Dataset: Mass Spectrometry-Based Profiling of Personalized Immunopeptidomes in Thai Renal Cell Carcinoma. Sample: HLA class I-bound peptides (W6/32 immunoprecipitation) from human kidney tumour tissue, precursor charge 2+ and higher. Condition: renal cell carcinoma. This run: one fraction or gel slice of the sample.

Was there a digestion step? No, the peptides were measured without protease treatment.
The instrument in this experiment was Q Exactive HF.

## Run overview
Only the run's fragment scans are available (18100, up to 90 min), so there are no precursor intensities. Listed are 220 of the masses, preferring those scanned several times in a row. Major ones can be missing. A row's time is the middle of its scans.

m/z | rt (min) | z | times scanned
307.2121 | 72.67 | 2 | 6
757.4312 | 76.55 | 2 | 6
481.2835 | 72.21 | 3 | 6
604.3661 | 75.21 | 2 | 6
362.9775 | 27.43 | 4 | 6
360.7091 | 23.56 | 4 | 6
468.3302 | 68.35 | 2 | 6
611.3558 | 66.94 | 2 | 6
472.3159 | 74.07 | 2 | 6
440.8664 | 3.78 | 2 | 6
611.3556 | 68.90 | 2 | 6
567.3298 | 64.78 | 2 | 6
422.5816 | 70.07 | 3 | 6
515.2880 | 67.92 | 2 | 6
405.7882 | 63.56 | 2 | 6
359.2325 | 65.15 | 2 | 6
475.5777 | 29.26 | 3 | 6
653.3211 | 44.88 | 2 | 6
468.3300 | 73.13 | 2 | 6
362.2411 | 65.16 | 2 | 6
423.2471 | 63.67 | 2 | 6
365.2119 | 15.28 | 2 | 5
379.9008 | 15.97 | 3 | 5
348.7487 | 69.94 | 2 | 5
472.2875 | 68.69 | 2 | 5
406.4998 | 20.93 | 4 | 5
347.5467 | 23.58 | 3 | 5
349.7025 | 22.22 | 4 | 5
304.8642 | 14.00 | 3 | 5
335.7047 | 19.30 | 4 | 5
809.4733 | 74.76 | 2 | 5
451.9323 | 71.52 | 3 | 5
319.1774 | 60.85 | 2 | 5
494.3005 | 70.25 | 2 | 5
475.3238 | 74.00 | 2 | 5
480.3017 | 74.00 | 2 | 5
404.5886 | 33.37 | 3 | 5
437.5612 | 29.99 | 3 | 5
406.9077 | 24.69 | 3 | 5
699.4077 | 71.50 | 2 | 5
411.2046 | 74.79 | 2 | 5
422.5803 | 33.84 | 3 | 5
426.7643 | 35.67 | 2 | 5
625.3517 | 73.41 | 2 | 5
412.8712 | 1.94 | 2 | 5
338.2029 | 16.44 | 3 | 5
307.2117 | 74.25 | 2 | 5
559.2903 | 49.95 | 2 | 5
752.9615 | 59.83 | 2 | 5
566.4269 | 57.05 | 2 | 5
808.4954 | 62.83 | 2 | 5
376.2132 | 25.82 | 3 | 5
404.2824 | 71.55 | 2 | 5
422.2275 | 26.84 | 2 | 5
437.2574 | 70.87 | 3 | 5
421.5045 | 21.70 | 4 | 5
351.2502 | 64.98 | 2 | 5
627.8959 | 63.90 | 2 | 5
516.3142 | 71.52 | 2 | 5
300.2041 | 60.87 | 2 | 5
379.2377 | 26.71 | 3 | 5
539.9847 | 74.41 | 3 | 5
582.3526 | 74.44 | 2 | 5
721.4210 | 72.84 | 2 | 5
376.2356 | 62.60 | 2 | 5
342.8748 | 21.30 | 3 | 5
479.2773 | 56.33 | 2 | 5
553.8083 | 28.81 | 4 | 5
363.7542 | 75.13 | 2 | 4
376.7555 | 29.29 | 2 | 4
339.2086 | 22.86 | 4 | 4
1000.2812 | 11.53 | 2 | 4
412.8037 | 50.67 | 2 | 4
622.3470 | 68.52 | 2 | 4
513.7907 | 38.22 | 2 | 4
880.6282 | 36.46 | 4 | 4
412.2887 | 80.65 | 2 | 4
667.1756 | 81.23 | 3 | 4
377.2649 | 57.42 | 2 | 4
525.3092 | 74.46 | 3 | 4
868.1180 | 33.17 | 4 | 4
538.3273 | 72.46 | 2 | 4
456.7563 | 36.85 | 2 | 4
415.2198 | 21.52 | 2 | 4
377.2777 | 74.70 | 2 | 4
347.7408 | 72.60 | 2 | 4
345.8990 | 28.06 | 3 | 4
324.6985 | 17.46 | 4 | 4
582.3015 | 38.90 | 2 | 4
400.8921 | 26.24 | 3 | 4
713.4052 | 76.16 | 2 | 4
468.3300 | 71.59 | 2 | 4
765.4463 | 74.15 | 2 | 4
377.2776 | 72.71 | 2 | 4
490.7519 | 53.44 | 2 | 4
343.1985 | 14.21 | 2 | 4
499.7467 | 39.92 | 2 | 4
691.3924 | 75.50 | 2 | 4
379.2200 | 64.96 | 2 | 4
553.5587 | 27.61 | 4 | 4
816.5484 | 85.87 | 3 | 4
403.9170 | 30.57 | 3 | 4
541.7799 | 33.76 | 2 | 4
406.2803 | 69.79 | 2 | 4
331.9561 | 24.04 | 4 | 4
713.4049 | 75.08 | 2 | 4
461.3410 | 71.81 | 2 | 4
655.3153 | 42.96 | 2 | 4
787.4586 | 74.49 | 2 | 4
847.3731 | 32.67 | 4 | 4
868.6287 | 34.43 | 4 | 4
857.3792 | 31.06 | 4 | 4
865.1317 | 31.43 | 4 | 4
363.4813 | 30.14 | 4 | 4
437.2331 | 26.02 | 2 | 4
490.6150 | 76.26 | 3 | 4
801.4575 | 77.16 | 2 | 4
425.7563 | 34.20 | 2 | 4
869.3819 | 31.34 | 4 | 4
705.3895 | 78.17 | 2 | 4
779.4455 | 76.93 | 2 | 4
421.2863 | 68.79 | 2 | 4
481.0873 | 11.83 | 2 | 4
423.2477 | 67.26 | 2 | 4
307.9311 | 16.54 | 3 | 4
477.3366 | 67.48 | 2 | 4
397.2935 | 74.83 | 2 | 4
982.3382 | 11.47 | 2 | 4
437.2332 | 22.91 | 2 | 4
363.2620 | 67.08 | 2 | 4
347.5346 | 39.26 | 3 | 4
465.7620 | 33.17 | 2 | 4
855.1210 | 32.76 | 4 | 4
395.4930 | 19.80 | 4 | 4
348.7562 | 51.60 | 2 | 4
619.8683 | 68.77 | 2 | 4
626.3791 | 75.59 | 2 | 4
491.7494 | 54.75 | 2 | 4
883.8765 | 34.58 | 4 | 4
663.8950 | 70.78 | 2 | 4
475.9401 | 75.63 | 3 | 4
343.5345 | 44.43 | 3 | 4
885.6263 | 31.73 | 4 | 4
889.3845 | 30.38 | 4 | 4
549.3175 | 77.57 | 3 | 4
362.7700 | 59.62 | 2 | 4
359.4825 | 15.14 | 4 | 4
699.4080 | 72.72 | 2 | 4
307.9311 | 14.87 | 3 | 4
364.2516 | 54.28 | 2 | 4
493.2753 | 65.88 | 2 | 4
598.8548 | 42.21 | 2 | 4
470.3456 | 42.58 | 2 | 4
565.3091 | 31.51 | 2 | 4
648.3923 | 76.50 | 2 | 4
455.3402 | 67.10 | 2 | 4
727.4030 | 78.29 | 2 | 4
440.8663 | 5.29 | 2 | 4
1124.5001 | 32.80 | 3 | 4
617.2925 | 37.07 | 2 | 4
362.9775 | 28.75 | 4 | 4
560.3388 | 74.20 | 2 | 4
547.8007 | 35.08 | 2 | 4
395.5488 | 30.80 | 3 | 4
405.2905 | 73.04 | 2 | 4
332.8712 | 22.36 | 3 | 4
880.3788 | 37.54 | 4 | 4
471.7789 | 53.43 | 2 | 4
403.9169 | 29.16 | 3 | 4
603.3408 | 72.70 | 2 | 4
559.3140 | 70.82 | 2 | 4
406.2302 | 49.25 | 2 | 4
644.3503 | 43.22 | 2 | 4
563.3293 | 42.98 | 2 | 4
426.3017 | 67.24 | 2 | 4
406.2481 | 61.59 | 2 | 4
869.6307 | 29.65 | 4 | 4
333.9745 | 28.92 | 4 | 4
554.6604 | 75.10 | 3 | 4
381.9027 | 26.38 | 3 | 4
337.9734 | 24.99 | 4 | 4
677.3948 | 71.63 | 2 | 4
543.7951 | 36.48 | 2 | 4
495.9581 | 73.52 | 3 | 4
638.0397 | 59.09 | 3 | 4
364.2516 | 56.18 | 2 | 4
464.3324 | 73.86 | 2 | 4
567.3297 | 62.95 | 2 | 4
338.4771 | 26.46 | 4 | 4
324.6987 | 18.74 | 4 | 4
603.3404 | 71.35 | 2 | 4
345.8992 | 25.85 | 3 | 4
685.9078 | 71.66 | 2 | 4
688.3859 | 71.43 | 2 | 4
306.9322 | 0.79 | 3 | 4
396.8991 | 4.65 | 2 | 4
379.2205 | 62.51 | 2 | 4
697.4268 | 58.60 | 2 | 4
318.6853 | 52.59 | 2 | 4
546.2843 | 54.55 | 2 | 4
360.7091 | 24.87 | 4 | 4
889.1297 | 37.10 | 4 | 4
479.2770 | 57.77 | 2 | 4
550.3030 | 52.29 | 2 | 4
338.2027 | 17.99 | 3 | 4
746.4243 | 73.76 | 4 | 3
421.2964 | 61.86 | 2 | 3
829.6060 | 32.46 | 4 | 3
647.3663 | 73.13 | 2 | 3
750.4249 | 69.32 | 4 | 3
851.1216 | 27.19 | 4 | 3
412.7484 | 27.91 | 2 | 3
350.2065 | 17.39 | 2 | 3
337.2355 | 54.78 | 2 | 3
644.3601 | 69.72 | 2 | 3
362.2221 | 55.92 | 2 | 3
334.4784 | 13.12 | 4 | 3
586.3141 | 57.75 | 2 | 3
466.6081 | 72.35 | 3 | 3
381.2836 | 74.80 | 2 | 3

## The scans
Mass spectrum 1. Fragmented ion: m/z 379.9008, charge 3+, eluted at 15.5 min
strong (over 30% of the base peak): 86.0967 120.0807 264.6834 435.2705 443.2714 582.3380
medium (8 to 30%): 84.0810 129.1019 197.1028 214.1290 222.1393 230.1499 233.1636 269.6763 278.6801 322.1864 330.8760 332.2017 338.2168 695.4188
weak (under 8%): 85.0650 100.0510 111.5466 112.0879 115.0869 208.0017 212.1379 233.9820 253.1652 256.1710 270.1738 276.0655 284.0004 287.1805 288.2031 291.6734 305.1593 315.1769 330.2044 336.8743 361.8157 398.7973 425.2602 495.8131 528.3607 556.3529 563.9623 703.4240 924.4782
Sequences that fit: {"GRTKIFIRF": 0.99}
Source protein: Unconventional myosin-Ic (MYO1C, O00159)
Identified fragments: imm(L/I) 86.0967, y(4) 582.3380, b(4) 443.2714, y(3) 435.2705, imm(F) 120.0807, b(5) 2+ 278.6801, imm(K-NH3) 84.0810, b(2)-NH3 197.1028, b(5)-H2O 2+ 269.6763, b(2) 214.1290, y(2) 322.1864, y(5) 695.4188, TK internal 230.1499, b(4) 2+ 222.1393, b(3) 315.1769, b(5) 556.3529, y(4) 2+ 291.6734, y(2)-NH3 305.1593, a(5) 528.3607, a(3) 287.1805, b(4)-H2O 425.2602, b(6) 703.4240, imm(R-NH3) 112.0879, TK-H2O internal 212.1379

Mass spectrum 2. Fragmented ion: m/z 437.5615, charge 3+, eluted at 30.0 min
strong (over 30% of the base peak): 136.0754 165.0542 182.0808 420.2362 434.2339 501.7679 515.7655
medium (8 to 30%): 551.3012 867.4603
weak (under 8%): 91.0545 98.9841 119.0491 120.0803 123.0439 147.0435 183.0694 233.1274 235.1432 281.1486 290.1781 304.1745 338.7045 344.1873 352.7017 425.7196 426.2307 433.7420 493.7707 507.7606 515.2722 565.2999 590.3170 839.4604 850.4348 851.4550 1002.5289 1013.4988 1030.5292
Sequences that fit: {"RRFFPYYVY": 0.99}
Source protein: Proteasome subunit beta type-1 (PSMB1, P20618)
Identified fragments: imm(Y) 136.0754, b(6) 2+ 434.2339, y(1) 182.0808, b(7) 2+ 515.7655, b(6) 867.4603, b(5) 2+ 352.7017, b(7) 1030.5292, b(4) 2+ 304.1745, b(8) 2+ 565.2999, b(6)-NH3 850.4348, b(4)-NH3 590.3170, b(7)-NH3 1013.4988, a(7) 1002.5289, y(2) 281.1486, b(5)-NH3 2+ 344.1873, a(6) 839.4604, b(6)-NH3 2+ 425.7196, imm(F) 120.0803

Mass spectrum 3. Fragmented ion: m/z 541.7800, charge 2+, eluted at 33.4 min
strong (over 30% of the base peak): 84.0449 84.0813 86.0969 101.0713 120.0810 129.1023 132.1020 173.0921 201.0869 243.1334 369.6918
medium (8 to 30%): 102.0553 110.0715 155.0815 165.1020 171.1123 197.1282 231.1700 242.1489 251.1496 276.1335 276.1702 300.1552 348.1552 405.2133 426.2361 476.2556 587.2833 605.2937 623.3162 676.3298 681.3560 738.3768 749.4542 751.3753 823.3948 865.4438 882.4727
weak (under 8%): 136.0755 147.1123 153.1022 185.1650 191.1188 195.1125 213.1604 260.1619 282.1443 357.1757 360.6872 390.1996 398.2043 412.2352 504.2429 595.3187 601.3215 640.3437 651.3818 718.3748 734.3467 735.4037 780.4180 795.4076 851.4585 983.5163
Sequences that fit: {"AEFKEAFQL": 0.99}
Source protein: Myosin light polypeptide 6 (MYL6, P60660)
Identified fragments: imm(L/I) 86.0969, imm(F) 120.0810, a(2) 173.0921, imm(Q) 101.0713, b(2) 201.0869, imm(E-H2O) 84.0449, y(1) 132.1020, imm(K-NH3) 84.0813, y(2)-NH3 243.1334, imm(E) 102.0553, b(6) 676.3298, b(7) 823.3948, y(2)-H2O 242.1489, b(4) 476.2556, b(5)-H2O 587.2833, FQ internal 276.1335, y(7) 882.4727, FK internal 276.1702, y(7)-NH3 865.4438, b(3) 348.1552, b(5) 605.2937, EFK internal 405.2133, a(7) 795.4076, y(2) 260.1619, y(3)-NH3 390.1996, y(6) 735.4037, y(6)-NH3 718.3748

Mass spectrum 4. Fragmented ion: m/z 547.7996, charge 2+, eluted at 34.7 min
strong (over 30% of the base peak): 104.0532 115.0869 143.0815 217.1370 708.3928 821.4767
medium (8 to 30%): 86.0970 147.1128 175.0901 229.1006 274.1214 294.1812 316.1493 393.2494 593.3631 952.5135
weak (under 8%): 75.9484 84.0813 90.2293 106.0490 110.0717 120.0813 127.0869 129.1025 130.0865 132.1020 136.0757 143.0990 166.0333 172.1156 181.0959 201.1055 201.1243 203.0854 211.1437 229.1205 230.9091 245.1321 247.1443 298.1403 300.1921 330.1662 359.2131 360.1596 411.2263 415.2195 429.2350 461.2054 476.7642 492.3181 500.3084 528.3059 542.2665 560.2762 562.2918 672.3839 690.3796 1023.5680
Sequences that fit: {"AAMLDTVVFK": 0.99}
Source protein: 26S proteasome non-ATPase regulatory subunit 14 (PSMD14, O00487)
Identified fragments: imm(M) 104.0532, a(2) 115.0869, y(6) 708.3928, y(7) 821.4767, b(2) 143.0815, ML-CO internal 217.1370, y(2) 294.1812, imm(L/I) 86.0970, b(3) 274.1214, y(8) 952.5135, y(3) 393.2494, y(1) 147.1128, y(5) 593.3631, DTV internal 316.1493, AM-CO internal 175.0901, y(1)-H2O 129.1025, DTVV internal 415.2195, AM internal 203.0854, ML internal 245.1321, imm(F) 120.0813, LDTV internal 429.2350, imm(K-NH3) 84.0813, DTV-H2O internal 298.1403, y(1)-NH3 130.0865, MLD internal 360.1596, TV internal 201.1243, y(6)-H2O 690.3796, y(4) 492.3181, TVV internal 300.1921, y(8) 2+ 476.7642, LD internal 229.1205, MLDT internal 461.2054, LDT internal 330.1662, VF internal 247.1443

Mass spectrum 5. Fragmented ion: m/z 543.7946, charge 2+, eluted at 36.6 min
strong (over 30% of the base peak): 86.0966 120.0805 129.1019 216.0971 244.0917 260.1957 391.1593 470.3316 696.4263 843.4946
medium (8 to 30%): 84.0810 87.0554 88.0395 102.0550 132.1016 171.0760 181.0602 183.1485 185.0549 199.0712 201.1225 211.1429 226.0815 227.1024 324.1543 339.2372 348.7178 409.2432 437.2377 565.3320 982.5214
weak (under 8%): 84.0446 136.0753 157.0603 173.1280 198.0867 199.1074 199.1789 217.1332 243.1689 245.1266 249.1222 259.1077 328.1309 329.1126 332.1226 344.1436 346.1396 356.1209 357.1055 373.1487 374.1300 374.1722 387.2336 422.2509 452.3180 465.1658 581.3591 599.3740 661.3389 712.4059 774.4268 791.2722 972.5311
Sequences that fit: {"NEFPEPIKL": 0.99}
Source protein: Ras-related protein Rab-7a (RAB7A, P51149)
Identified fragments: b(2) 244.0917, imm(F) 120.0805, a(2) 216.0971, y(4) 470.3316, y(6) 696.4263, imm(L/I) 86.0966, b(3) 391.1593, y(2) 260.1957, y(7) 843.4946, b(2)-H2O 226.0815, PIK internal 339.2372, a(1) 87.0554, PEPI internal 437.2377, PE internal 227.1024, imm(E) 102.0550, imm(K-NH3) 84.0810, y(6) 2+ 348.7178, PI internal 211.1429, PEP internal 324.1543, PI-CO internal 183.1485, y(1) 132.1016, PEPIK internal 565.3320, FP-CO internal 217.1332, b(3)-NH3 374.1300, imm(E-H2O) 84.0446, EFP internal 374.1722, y(7) 2+ 422.2509, y(5)-H2O 581.3591, PE-CO internal 199.1074, y(8) 972.5311, y(2)-NH3 243.1689, y(5) 599.3740, b(3)-H2O 373.1487, FP internal 245.1266, y(4)-H2O 452.3180

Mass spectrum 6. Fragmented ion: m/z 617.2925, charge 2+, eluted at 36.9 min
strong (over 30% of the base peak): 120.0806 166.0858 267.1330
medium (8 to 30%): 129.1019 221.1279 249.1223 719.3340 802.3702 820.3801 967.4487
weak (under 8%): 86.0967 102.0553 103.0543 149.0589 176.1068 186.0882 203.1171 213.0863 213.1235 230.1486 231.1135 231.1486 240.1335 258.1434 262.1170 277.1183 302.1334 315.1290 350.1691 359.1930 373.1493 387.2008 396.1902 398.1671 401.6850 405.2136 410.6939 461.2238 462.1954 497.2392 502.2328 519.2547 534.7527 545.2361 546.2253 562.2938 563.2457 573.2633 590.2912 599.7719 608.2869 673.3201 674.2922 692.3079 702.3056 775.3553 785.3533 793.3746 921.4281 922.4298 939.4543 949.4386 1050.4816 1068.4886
Sequences that fit: {"KEFNAETFTF": 0.99}
Source protein: Albumin (ALB, P02768)
Identified fragments: imm(F) 120.0806, y(1) 166.0858, y(2) 267.1330, y(2)-H2O 249.1223, b(7) 820.3801, b(8) 967.4487, b(7)-H2O 802.3702, b(6) 719.3340, b(8)-H2O 949.4386, b(2)-H2O 240.1335, b(5) 590.2912, y(3)-H2O 396.1902, b(9)-H2O 1050.4816, b(9) 1068.4886, b(3) 405.2136, EFNA internal 462.1954, a(8) 939.4543, y(4)-H2O 497.2392, TFT internal 350.1691, b(2) 258.1434, parent-H2O 2+ 608.2869, b(7)-H2O 2+ 401.6850, b(9) 2+ 534.7527, NA internal 186.0882, imm(E) 102.0553, b(4)-NH3 502.2328, b(3)-H2O 387.2008, b(7) 2+ 410.6939, FN internal 262.1170, b(4) 519.2547, b(5)-NH3 573.2633, b(6)-NH3 702.3056, EF internal 277.1183, NAE internal 315.1290, AET internal 302.1334, a(5) 562.2938, a(2) 230.1486

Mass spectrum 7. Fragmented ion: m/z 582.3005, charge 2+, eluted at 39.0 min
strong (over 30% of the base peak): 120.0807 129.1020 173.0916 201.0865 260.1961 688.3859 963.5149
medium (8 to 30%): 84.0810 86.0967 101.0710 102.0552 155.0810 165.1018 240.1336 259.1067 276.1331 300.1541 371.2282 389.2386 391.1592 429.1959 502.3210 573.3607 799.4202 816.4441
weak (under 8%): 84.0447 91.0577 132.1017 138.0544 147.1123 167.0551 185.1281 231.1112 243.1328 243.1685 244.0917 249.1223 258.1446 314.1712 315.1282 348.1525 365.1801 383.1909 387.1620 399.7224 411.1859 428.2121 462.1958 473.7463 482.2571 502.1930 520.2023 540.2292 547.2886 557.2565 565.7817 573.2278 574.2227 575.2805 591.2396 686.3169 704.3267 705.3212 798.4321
Sequences that fit: {"AEFQDALEKL": 0.99}
Source protein: Complement C4-A (C4A, P0C0L4) (or a close relative)
Identified fragments: a(2) 173.0916, imm(F) 120.0807, b(2) 201.0865, y(2) 260.1961, y(8) 963.5149, y(6) 688.3859, EK-H2O internal 240.1336, imm(E) 102.0552, FQ internal 276.1331, imm(L/I) 86.0967, y(5) 573.3607, y(7) 816.4441, y(7)-NH3 799.4202, y(3) 389.2386, FQD internal 391.1592, y(3)-H2O 371.2282, imm(K-NH3) 84.0810, DALE internal 429.1959, imm(Q) 101.0710, y(4) 502.3210, DAL internal 300.1541, EK internal 258.1446, imm(E-H2O) 84.0447, b(3) 348.1525, y(1) 132.1017, y(8) 2+ 482.2571, FQDA internal 462.1958, b(5)-H2O 573.2278, QD internal 244.0917, LE internal 243.1328, QDA internal 315.1282, QDAL internal 428.2121, y(7)-H2O 798.4321, y(7)-H2O 2+ 399.7224, y(8)-NH3 2+ 473.7463, b(5) 591.2396, AL internal 185.1281, ALE internal 314.1712, EFQD internal 520.2023, y(2)-NH3 243.1685

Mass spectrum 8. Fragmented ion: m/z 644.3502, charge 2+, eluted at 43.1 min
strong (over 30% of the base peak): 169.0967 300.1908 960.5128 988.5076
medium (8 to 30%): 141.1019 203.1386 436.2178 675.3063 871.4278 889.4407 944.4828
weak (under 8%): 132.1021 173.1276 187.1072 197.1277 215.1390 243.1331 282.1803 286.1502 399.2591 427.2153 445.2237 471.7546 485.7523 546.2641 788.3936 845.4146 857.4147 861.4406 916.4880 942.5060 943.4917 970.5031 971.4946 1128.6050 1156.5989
Sequences that fit: {"REPYELTVPAL": 0.99}
Source protein: RNA-binding protein with multiple splicing (RBPMS, Q93062)
Identified fragments: y(3) 300.1908, PA internal 169.0967, a(8) 960.5128, b(8) 988.5076, PA-CO internal 141.1019, b(7) 889.4407, b(7)-H2O 871.4278, b(7)-H2O 2+ 436.2178, b(5) 675.3063, y(2) 203.1386, b(6) 788.3936, VP internal 197.1277, y(1) 132.1021, b(7) 2+ 445.2237, b(8)-H2O 970.5031, b(10) 1156.5989, b(4) 546.2641, y(4) 399.2591, y(3)-H2O 282.1803, b(8)-H2O 2+ 485.7523, b(2) 286.1502, a(7) 861.4406, a(10) 1128.6050, EL internal 243.1331, LT internal 215.1390

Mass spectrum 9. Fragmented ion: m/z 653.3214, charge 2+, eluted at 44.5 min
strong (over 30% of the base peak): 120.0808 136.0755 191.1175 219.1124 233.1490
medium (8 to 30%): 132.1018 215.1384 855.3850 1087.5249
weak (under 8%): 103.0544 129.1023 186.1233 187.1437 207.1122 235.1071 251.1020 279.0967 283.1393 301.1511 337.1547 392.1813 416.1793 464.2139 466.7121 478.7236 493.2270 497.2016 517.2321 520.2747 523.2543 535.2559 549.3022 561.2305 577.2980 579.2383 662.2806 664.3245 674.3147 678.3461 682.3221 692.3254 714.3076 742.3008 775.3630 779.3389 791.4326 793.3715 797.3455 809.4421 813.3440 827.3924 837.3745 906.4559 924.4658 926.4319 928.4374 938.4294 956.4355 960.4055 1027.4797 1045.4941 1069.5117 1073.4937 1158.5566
Sequences that fit: {"FAYDGKDYLTL": 0.99}
Source protein: HLA class I histocompatibility antigen, alpha chain E (HLA-E, P13747)
Identified fragments: imm(F) 120.0808, a(2) 191.1175, imm(Y) 136.0755, y(2) 233.1490, b(2) 219.1124, y(1) 132.1018, y(2)-H2O 215.1384, y(9) 1087.5249, b(8) 960.4055, b(9) 1073.4937, YD internal 279.0967, y(8) 924.4658, y(7) 809.4421, YDGK internal 464.2139, YD-CO internal 251.1020, GK internal 186.1233, DGK internal 301.1511, AY-CO internal 207.1122, DYL internal 392.1813, b(7) 797.3455, y(9)-H2O 1069.5117, DGKD internal 416.1793, b(4) 497.2016, y(10) 1158.5566, y(8)-H2O 906.4559, b(6) 682.3221, b(7)-H2O 779.3389, a(9) 1045.4941, AY internal 235.1071, KDYL internal 520.2747, y(7)-H2O 791.4326, DYLT internal 493.2270

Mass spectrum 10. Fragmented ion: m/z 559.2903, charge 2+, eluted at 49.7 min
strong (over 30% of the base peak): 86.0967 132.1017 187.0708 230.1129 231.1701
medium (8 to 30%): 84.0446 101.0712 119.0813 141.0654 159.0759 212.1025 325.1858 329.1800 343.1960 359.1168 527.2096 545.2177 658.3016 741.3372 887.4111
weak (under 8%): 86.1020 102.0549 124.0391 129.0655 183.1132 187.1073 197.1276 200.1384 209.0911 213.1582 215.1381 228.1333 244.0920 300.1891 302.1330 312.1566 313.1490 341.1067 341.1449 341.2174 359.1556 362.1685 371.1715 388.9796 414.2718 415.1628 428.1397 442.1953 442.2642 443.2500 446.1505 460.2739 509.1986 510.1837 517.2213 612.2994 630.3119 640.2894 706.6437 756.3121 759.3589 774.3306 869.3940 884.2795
Sequences that fit: {"GEGDSVITQVL": 0.99}
Source protein: PC4 and SFRS1-interacting protein (PSIP1, O75475)
Identified fragments: imm(L/I) 86.0967, y(1) 132.1017, TQ internal 230.1129, b(2) 187.0708, y(2) 231.1701, a(2) 159.0759, imm(Q) 101.0712, TQV internal 329.1800, b(6)-H2O 527.2096, b(4) 359.1168, b(6) 545.2177, imm(E-H2O) 84.0446, b(7) 658.3016, b(9) 887.4111, TQ-H2O internal 212.1025, ITQ internal 343.1960, ITQ-H2O internal 325.1858, b(8)-H2O 741.3372, b(9)-H2O 869.3940, b(7)-H2O 640.2894, y(3)-H2O 341.2174, y(4)-H2O 442.2642, IT-H2O internal 197.1276, b(4)-H2O 341.1067, y(4) 460.2739, b(3) 244.0920, IT internal 215.1381, GDSV internal 359.1556, imm(E) 102.0549, SV internal 187.1073, QV-CO internal 200.1384, a(7) 630.3119, b(8) 759.3589, b(5) 446.1505, y(2)-H2O 213.1582, y(4)-NH3 443.2500, a(6) 517.2213, DSV internal 302.1330, QV internal 228.1333, SVI internal 300.1891, b(5)-H2O 428.1397

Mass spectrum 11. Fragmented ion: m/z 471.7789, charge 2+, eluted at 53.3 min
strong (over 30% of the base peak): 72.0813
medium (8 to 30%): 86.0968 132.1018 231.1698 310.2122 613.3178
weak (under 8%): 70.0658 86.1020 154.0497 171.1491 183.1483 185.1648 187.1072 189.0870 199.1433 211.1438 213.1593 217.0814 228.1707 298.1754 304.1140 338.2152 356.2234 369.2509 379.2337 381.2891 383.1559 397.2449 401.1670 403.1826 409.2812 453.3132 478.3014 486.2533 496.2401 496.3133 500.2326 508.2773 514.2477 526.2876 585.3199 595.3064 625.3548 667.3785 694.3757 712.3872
Sequences that fit: {"SESPIVVVL": 0.99}
Source protein: Signal peptidase complex catalytic subunit SEC11A (SEC11A, P67812) (or a close relative)
Identified fragments: imm(V) 72.0813, imm(L/I) 86.0968, y(1) 132.1018, y(2) 231.1698, b(6) 613.3178, PIV internal 310.2122, PI internal 211.1438, SPIV internal 397.2449, b(6)-H2O 595.3064, b(7) 712.3872, b(2) 217.0814, VV-CO internal 171.1491, b(5) 514.2477, b(7)-H2O 694.3757, VV internal 199.1433, PIVV internal 409.2812, SPI internal 298.1754, a(2) 189.0870, PI-CO internal 183.1483, b(3) 304.1140, imm(P) 70.0658, b(5)-H2O 496.2401, a(6) 585.3199, b(4) 401.1670, a(5) 486.2533, b(4)-H2O 383.1559, y(2)-H2O 213.1593

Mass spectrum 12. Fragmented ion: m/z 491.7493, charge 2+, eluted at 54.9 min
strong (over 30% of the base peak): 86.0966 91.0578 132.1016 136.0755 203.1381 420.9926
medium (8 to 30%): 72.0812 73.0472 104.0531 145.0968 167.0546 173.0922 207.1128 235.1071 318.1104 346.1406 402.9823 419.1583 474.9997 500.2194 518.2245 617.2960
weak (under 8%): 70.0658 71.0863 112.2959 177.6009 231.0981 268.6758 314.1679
Sequences that fit: {"TAMDVVYAL": 0.99}
Source protein: Histone H4 (H4C1, P62805)
Identified fragments: imm(L/I) 86.0966, y(1) 132.1016, imm(Y) 136.0755, y(2) 203.1381, imm(V) 72.0812, b(5) 518.2245, a(2) 145.0968, YA internal 235.1071, b(2) 173.0922, b(4) 419.1583, MDV internal 346.1406, b(5)-H2O 500.2194, YA-CO internal 207.1128, imm(M) 104.0531, b(6) 617.2960, AMD internal 318.1104, DVV internal 314.1679

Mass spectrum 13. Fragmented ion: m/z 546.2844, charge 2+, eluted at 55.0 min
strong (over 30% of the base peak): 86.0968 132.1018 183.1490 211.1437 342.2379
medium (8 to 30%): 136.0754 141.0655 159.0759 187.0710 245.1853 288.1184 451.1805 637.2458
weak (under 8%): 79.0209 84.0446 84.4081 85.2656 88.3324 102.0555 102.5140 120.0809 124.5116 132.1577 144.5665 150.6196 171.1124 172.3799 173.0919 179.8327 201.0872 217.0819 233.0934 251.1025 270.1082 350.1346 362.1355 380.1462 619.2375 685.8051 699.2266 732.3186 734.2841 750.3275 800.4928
Sequences that fit: {"GEYSEAIPIL": 0.99}
Source protein: Peptidyl-prolyl cis-trans isomerase FKBP8 (FKBP8, Q14318)
Identified fragments: imm(L/I) 86.0968, IP internal 211.1437, IP-CO internal 183.1490, y(1) 132.1018, y(3) 342.2379, imm(Y) 136.0754, b(2) 187.0710, a(2) 159.0759, SEA internal 288.1184, YSEA internal 451.1805, b(6) 637.2458, y(2) 245.1853, b(3) 350.1346, EA internal 201.0872, b(7)-H2O 732.3186, b(6)-H2O 619.2375, b(7) 750.3275, imm(E) 102.0555, YS internal 251.1025, SEA-H2O internal 270.1082, imm(E-H2O) 84.0446, SE internal 217.0819, YS-H2O internal 233.0934, EA-CO internal 173.0919, EYS-H2O internal 362.1355, EYS internal 380.1462

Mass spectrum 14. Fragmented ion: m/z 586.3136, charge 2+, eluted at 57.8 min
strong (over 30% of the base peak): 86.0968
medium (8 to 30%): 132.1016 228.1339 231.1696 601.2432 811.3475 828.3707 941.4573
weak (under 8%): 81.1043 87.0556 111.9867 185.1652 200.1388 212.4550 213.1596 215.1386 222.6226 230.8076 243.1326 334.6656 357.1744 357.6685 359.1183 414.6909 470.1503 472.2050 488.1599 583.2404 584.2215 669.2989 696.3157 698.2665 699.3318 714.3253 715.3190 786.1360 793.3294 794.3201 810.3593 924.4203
Sequences that fit: {"IEDNELNIVL": 0.99}
Source protein: Serine/threonine-protein kinase Nek6 (NEK6, Q9HC98) (or a close relative)
Identified fragments: imm(L/I) 86.0968, y(2) 231.1696, y(1) 132.1016, b(7) 828.3707, b(5) 601.2432, b(7)-NH3 811.3475, LN internal 228.1339, b(8) 941.4573, imm(N) 87.0556, b(2) 243.1326, LN-CO internal 200.1388, b(4) 472.2050, b(7)-H2O 810.3593, EDN internal 359.1183, a(2) 215.1386, EDNE internal 488.1599, NEL internal 357.1744, b(8)-NH3 924.4203, b(5)-NH3 584.2215, y(2)-H2O 213.1596, b(6) 714.3253, b(5)-H2O 583.2404, b(6)-H2O 696.3157

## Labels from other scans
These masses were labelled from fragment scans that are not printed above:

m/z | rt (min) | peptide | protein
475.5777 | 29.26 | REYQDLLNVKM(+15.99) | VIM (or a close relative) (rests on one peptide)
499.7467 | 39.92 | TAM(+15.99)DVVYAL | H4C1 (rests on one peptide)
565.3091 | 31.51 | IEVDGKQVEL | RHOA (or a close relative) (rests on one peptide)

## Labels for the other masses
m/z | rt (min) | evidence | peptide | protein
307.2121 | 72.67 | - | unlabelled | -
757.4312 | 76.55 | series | probably an ethoxylated polymer, one of a series 44.026 Da apart in neutral mass | -
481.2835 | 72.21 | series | probably an ethoxylated polymer, one of a series 44.026 Da apart in neutral mass | -
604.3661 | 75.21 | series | probably an ethoxylated polymer, one of a series 44.026 Da apart in neutral mass | -
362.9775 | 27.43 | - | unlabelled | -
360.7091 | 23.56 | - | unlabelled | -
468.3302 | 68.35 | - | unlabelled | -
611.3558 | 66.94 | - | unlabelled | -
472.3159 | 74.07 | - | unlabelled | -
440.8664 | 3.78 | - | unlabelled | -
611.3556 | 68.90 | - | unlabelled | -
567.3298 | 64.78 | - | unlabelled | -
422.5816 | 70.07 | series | probably an ethoxylated polymer, one of a series 44.026 Da apart in neutral mass | -
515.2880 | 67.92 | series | probably an ethoxylated polymer, one of a series 44.026 Da apart in neutral mass | -
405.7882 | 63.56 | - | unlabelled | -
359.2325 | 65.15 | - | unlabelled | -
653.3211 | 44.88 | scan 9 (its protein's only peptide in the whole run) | FAYDGKDYLTL | HLA-E (rests on one peptide)
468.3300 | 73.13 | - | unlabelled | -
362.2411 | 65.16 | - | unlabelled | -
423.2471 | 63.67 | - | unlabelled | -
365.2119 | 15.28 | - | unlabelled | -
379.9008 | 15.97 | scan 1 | GRTKIFIRF | MYO1C
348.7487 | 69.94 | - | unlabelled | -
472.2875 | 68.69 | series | probably an ethoxylated polymer, one of a series 44.026 Da apart in neutral mass | -
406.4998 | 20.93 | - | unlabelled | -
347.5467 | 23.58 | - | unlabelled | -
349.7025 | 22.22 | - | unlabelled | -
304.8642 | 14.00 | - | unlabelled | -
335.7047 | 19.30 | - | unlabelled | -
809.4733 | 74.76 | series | probably an ethoxylated polymer, one of a series 44.026 Da apart in neutral mass | -
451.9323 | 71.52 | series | probably an ethoxylated polymer, one of a series 44.026 Da apart in neutral mass | -
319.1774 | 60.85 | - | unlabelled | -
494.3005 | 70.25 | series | probably an ethoxylated polymer, one of a series 44.026 Da apart in neutral mass | -
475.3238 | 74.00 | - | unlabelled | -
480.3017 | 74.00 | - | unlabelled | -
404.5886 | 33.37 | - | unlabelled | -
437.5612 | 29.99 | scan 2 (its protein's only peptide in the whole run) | RRFFPYYVY | PSMB1 (rests on one peptide)
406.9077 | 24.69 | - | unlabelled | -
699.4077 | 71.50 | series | probably an ethoxylated polymer, one of a series 44.026 Da apart in neutral mass | -
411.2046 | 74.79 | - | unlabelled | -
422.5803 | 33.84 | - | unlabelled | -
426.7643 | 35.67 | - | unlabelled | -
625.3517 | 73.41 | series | probably an ethoxylated polymer, one of a series 44.026 Da apart in neutral mass | -
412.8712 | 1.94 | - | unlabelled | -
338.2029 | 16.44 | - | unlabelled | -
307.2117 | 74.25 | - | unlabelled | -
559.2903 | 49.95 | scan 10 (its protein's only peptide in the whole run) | GEGDSVITQVL | PSIP1 (rests on one peptide)
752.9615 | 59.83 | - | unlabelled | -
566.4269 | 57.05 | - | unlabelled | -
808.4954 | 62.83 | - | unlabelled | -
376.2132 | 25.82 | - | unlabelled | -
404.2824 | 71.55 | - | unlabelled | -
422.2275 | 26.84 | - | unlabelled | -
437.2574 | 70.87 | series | probably an ethoxylated polymer, one of a series 44.026 Da apart in neutral mass | -
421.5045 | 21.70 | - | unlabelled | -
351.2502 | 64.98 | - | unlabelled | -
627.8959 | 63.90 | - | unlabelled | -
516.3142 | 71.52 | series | probably an ethoxylated polymer, one of a series 44.026 Da apart in neutral mass | -
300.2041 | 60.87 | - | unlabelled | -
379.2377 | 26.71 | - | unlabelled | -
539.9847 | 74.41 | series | probably an ethoxylated polymer, one of a series 44.026 Da apart in neutral mass | -
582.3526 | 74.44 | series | probably an ethoxylated polymer, one of a series 44.026 Da apart in neutral mass | -
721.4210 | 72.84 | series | probably an ethoxylated polymer, one of a series 44.026 Da apart in neutral mass | -
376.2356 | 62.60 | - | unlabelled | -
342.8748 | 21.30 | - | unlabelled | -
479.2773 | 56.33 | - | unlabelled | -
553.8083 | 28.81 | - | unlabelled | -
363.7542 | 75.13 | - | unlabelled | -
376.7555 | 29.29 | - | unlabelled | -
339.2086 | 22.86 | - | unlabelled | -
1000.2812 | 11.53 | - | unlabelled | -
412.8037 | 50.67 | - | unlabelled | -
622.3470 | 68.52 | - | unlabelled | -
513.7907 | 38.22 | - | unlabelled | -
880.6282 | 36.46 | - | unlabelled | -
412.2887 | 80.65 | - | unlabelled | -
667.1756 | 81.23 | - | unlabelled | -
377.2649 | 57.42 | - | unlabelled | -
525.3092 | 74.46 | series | probably an ethoxylated polymer, one of a series 44.026 Da apart in neutral mass | -
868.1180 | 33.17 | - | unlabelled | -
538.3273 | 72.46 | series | probably an ethoxylated polymer, one of a series 44.026 Da apart in neutral mass | -
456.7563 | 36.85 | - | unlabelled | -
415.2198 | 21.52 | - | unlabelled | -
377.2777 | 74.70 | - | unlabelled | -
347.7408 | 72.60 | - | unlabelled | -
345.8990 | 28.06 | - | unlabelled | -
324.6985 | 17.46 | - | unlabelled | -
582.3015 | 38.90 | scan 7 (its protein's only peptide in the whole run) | AEFQDALEKL | C4A (or a close relative) (rests on one peptide)
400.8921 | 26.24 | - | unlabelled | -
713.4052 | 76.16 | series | probably an ethoxylated polymer, one of a series 44.026 Da apart in neutral mass | -
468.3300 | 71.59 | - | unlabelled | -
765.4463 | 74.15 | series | probably an ethoxylated polymer, one of a series 44.026 Da apart in neutral mass | -
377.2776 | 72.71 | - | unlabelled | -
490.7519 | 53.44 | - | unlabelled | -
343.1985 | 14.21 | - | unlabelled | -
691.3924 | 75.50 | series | probably an ethoxylated polymer, one of a series 44.026 Da apart in neutral mass | -
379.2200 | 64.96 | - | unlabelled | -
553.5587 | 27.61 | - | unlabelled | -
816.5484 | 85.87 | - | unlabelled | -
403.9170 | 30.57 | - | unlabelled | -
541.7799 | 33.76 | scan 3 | AEFKEAFQL | MYL6
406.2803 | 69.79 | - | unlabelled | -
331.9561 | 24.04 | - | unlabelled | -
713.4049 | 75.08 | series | probably an ethoxylated polymer, one of a series 44.026 Da apart in neutral mass | -
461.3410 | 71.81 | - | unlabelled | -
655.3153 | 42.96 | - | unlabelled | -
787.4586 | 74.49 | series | probably an ethoxylated polymer, one of a series 44.026 Da apart in neutral mass | -
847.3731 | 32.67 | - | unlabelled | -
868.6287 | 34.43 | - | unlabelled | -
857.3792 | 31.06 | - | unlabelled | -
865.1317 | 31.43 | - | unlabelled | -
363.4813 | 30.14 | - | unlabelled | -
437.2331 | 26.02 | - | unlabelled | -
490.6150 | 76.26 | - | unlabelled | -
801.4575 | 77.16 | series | probably an ethoxylated polymer, one of a series 44.026 Da apart in neutral mass | -
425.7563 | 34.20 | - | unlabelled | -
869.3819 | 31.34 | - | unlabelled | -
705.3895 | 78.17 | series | probably an ethoxylated polymer, one of a series 44.026 Da apart in neutral mass | -
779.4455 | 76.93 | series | probably an ethoxylated polymer, one of a series 44.026 Da apart in neutral mass | -
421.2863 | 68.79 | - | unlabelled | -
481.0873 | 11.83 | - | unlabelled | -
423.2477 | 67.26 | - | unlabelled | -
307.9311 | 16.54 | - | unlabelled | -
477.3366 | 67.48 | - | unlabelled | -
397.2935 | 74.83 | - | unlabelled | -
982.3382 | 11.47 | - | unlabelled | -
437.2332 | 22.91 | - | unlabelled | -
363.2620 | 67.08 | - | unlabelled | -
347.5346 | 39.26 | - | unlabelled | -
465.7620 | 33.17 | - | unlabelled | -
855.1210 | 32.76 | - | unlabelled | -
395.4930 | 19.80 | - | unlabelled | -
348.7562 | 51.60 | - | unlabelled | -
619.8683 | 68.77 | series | probably an ethoxylated polymer, one of a series 44.026 Da apart in neutral mass | -
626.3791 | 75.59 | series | probably an ethoxylated polymer, one of a series 44.026 Da apart in neutral mass | -
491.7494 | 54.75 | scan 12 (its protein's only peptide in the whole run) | TAMDVVYAL | H4C1 (rests on one peptide)
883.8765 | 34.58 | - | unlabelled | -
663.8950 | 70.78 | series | probably an ethoxylated polymer, one of a series 44.026 Da apart in neutral mass | -
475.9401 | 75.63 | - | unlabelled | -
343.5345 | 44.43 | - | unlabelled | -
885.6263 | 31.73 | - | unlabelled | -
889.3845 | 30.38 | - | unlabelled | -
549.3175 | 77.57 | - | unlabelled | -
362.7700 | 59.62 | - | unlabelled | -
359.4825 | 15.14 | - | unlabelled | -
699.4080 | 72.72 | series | probably an ethoxylated polymer, one of a series 44.026 Da apart in neutral mass | -
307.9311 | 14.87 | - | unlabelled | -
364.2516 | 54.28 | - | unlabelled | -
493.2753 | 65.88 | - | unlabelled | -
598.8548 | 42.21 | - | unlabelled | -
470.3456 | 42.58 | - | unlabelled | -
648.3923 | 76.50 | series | probably an ethoxylated polymer, one of a series 44.026 Da apart in neutral mass | -
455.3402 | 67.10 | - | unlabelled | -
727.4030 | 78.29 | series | probably an ethoxylated polymer, one of a series 44.026 Da apart in neutral mass | -
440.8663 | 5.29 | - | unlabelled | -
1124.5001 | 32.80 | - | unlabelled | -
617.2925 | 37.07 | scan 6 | KEFNAETFTF | ALB
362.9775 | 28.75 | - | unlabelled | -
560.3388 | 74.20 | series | probably an ethoxylated polymer, one of a series 44.026 Da apart in neutral mass | -
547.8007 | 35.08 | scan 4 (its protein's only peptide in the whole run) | AAMLDTVVFK | PSMD14 (rests on one peptide)
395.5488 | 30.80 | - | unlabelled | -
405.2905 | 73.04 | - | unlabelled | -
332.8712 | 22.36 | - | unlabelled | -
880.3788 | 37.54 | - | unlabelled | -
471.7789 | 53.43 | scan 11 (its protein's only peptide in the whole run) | SESPIVVVL | SEC11A (or a close relative) (rests on one peptide)
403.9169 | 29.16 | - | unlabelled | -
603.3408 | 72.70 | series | probably an ethoxylated polymer, one of a series 44.026 Da apart in neutral mass | -
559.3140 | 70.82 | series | probably an ethoxylated polymer, one of a series 44.026 Da apart in neutral mass | -
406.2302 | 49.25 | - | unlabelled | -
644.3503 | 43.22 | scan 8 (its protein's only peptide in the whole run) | REPYELTVPAL | RBPMS (rests on one peptide)
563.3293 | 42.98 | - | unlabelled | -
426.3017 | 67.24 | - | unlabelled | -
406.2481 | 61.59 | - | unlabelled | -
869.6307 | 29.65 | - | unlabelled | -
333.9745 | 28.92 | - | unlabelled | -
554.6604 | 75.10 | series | probably an ethoxylated polymer, one of a series 44.026 Da apart in neutral mass | -
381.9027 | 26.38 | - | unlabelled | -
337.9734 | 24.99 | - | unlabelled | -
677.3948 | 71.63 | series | probably an ethoxylated polymer, one of a series 44.026 Da apart in neutral mass | -
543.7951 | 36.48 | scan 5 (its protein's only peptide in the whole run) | NEFPEPIKL | RAB7A (rests on one peptide)
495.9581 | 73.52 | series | probably an ethoxylated polymer, one of a series 44.026 Da apart in neutral mass | -
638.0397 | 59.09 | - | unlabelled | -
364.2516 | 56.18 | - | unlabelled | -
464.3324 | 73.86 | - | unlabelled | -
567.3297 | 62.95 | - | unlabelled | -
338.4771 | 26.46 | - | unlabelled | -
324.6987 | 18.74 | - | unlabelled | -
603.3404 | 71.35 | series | probably an ethoxylated polymer, one of a series 44.026 Da apart in neutral mass | -
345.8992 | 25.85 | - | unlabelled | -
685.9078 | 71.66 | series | probably an ethoxylated polymer, one of a series 44.026 Da apart in neutral mass | -
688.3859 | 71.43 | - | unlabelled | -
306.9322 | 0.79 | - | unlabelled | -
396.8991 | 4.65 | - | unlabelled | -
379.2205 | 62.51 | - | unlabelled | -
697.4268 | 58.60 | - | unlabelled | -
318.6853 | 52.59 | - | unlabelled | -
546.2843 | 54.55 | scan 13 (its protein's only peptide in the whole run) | GEYSEAIPIL | FKBP8 (rests on one peptide)
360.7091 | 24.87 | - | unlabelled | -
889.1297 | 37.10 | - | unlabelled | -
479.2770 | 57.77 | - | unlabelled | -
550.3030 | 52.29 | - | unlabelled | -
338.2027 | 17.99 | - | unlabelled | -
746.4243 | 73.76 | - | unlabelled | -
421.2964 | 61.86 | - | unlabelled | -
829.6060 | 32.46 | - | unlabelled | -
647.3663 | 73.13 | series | probably an ethoxylated polymer, one of a series 44.026 Da apart in neutral mass | -
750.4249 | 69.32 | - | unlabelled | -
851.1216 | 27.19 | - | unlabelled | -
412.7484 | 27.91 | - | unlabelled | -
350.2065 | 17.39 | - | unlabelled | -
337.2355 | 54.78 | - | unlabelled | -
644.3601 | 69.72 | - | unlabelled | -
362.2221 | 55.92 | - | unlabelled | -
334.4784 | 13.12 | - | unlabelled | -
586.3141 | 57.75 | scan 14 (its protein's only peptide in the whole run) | IEDNELNIVL | NEK6 (or a close relative) (rests on one peptide)
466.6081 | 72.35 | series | probably an ethoxylated polymer, one of a series 44.026 Da apart in neutral mass | -
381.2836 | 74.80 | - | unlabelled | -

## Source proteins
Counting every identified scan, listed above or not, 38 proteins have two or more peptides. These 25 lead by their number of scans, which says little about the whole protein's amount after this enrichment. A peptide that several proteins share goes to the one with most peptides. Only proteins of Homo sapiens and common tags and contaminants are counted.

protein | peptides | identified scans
Nesprin-2 (SYNE2, Q8WXH0) | 3 | 9
Neuroblast differentiation-associated protein AHNAK (AHNAK, Q09666) | 6 | 8
Dynein light chain roadblock-type 1 (DYNLRB1, Q9NP97) | 2 | 7
26S proteasome non-ATPase regulatory subunit 2 (PSMD2, Q13200) | 2 | 5
Myosin light polypeptide 6 (MYL6, P60660) | 2 | 4
Unconventional myosin-Ic (MYO1C, O00159) | 2 | 4
Endothelial PAS domain-containing protein 1 (EPAS1, Q99814) | 2 | 4
Albumin (ALB, P02768) | 3 | 3
Actin, cytoplasmic 2 (ACTG1, P63261) (or a close relative) | 2 | 3
Cyclic AMP-responsive element-binding protein 3 (CREB3, O43889) | 2 | 3
Guanine nucleotide-binding protein G(I)/G(S)/G(T) subunit beta-2 (GNB2, P62879) (or a close relative) | 2 | 3
Probable ATP-dependent RNA helicase DDX6 (DDX6, P26196) | 2 | 3
Tyrosine-protein kinase JAK1 (JAK1, P23458) | 2 | 3
Protein mono-ADP-ribosyltransferase PARP9 (PARP9, Q8IXQ6) | 2 | 3
Exocyst complex component 4 (EXOC4, Q96A65) | 2 | 3
Myosin-9 (MYH9, P35579) (or a close relative) | 2 | 3
Exportin-1 (XPO1, O14980) | 2 | 3
NFX1-type zinc finger-containing protein 1 (ZNFX1, Q9P2E3) | 2 | 3
Spectrin alpha chain, non-erythrocytic 1 (SPTAN1, Q13813) | 2 | 3
ATP-binding cassette sub-family C member 3 (ABCC3, O15438) | 2 | 2
Pre-mRNA-processing-splicing factor 8 (PRPF8, Q6P2Q9) | 2 | 2
Antiviral innate immune response receptor RIG-I (RIGI, O95786) | 2 | 2
Disabled homolog 2 (DAB2, P98082) | 2 | 2
Cytoplasmic dynein 1 heavy chain 1 (DYNC1H1, Q14204) | 2 | 2
Hypoxia-inducible factor 1-alpha (HIF1A, Q16665) | 2 | 2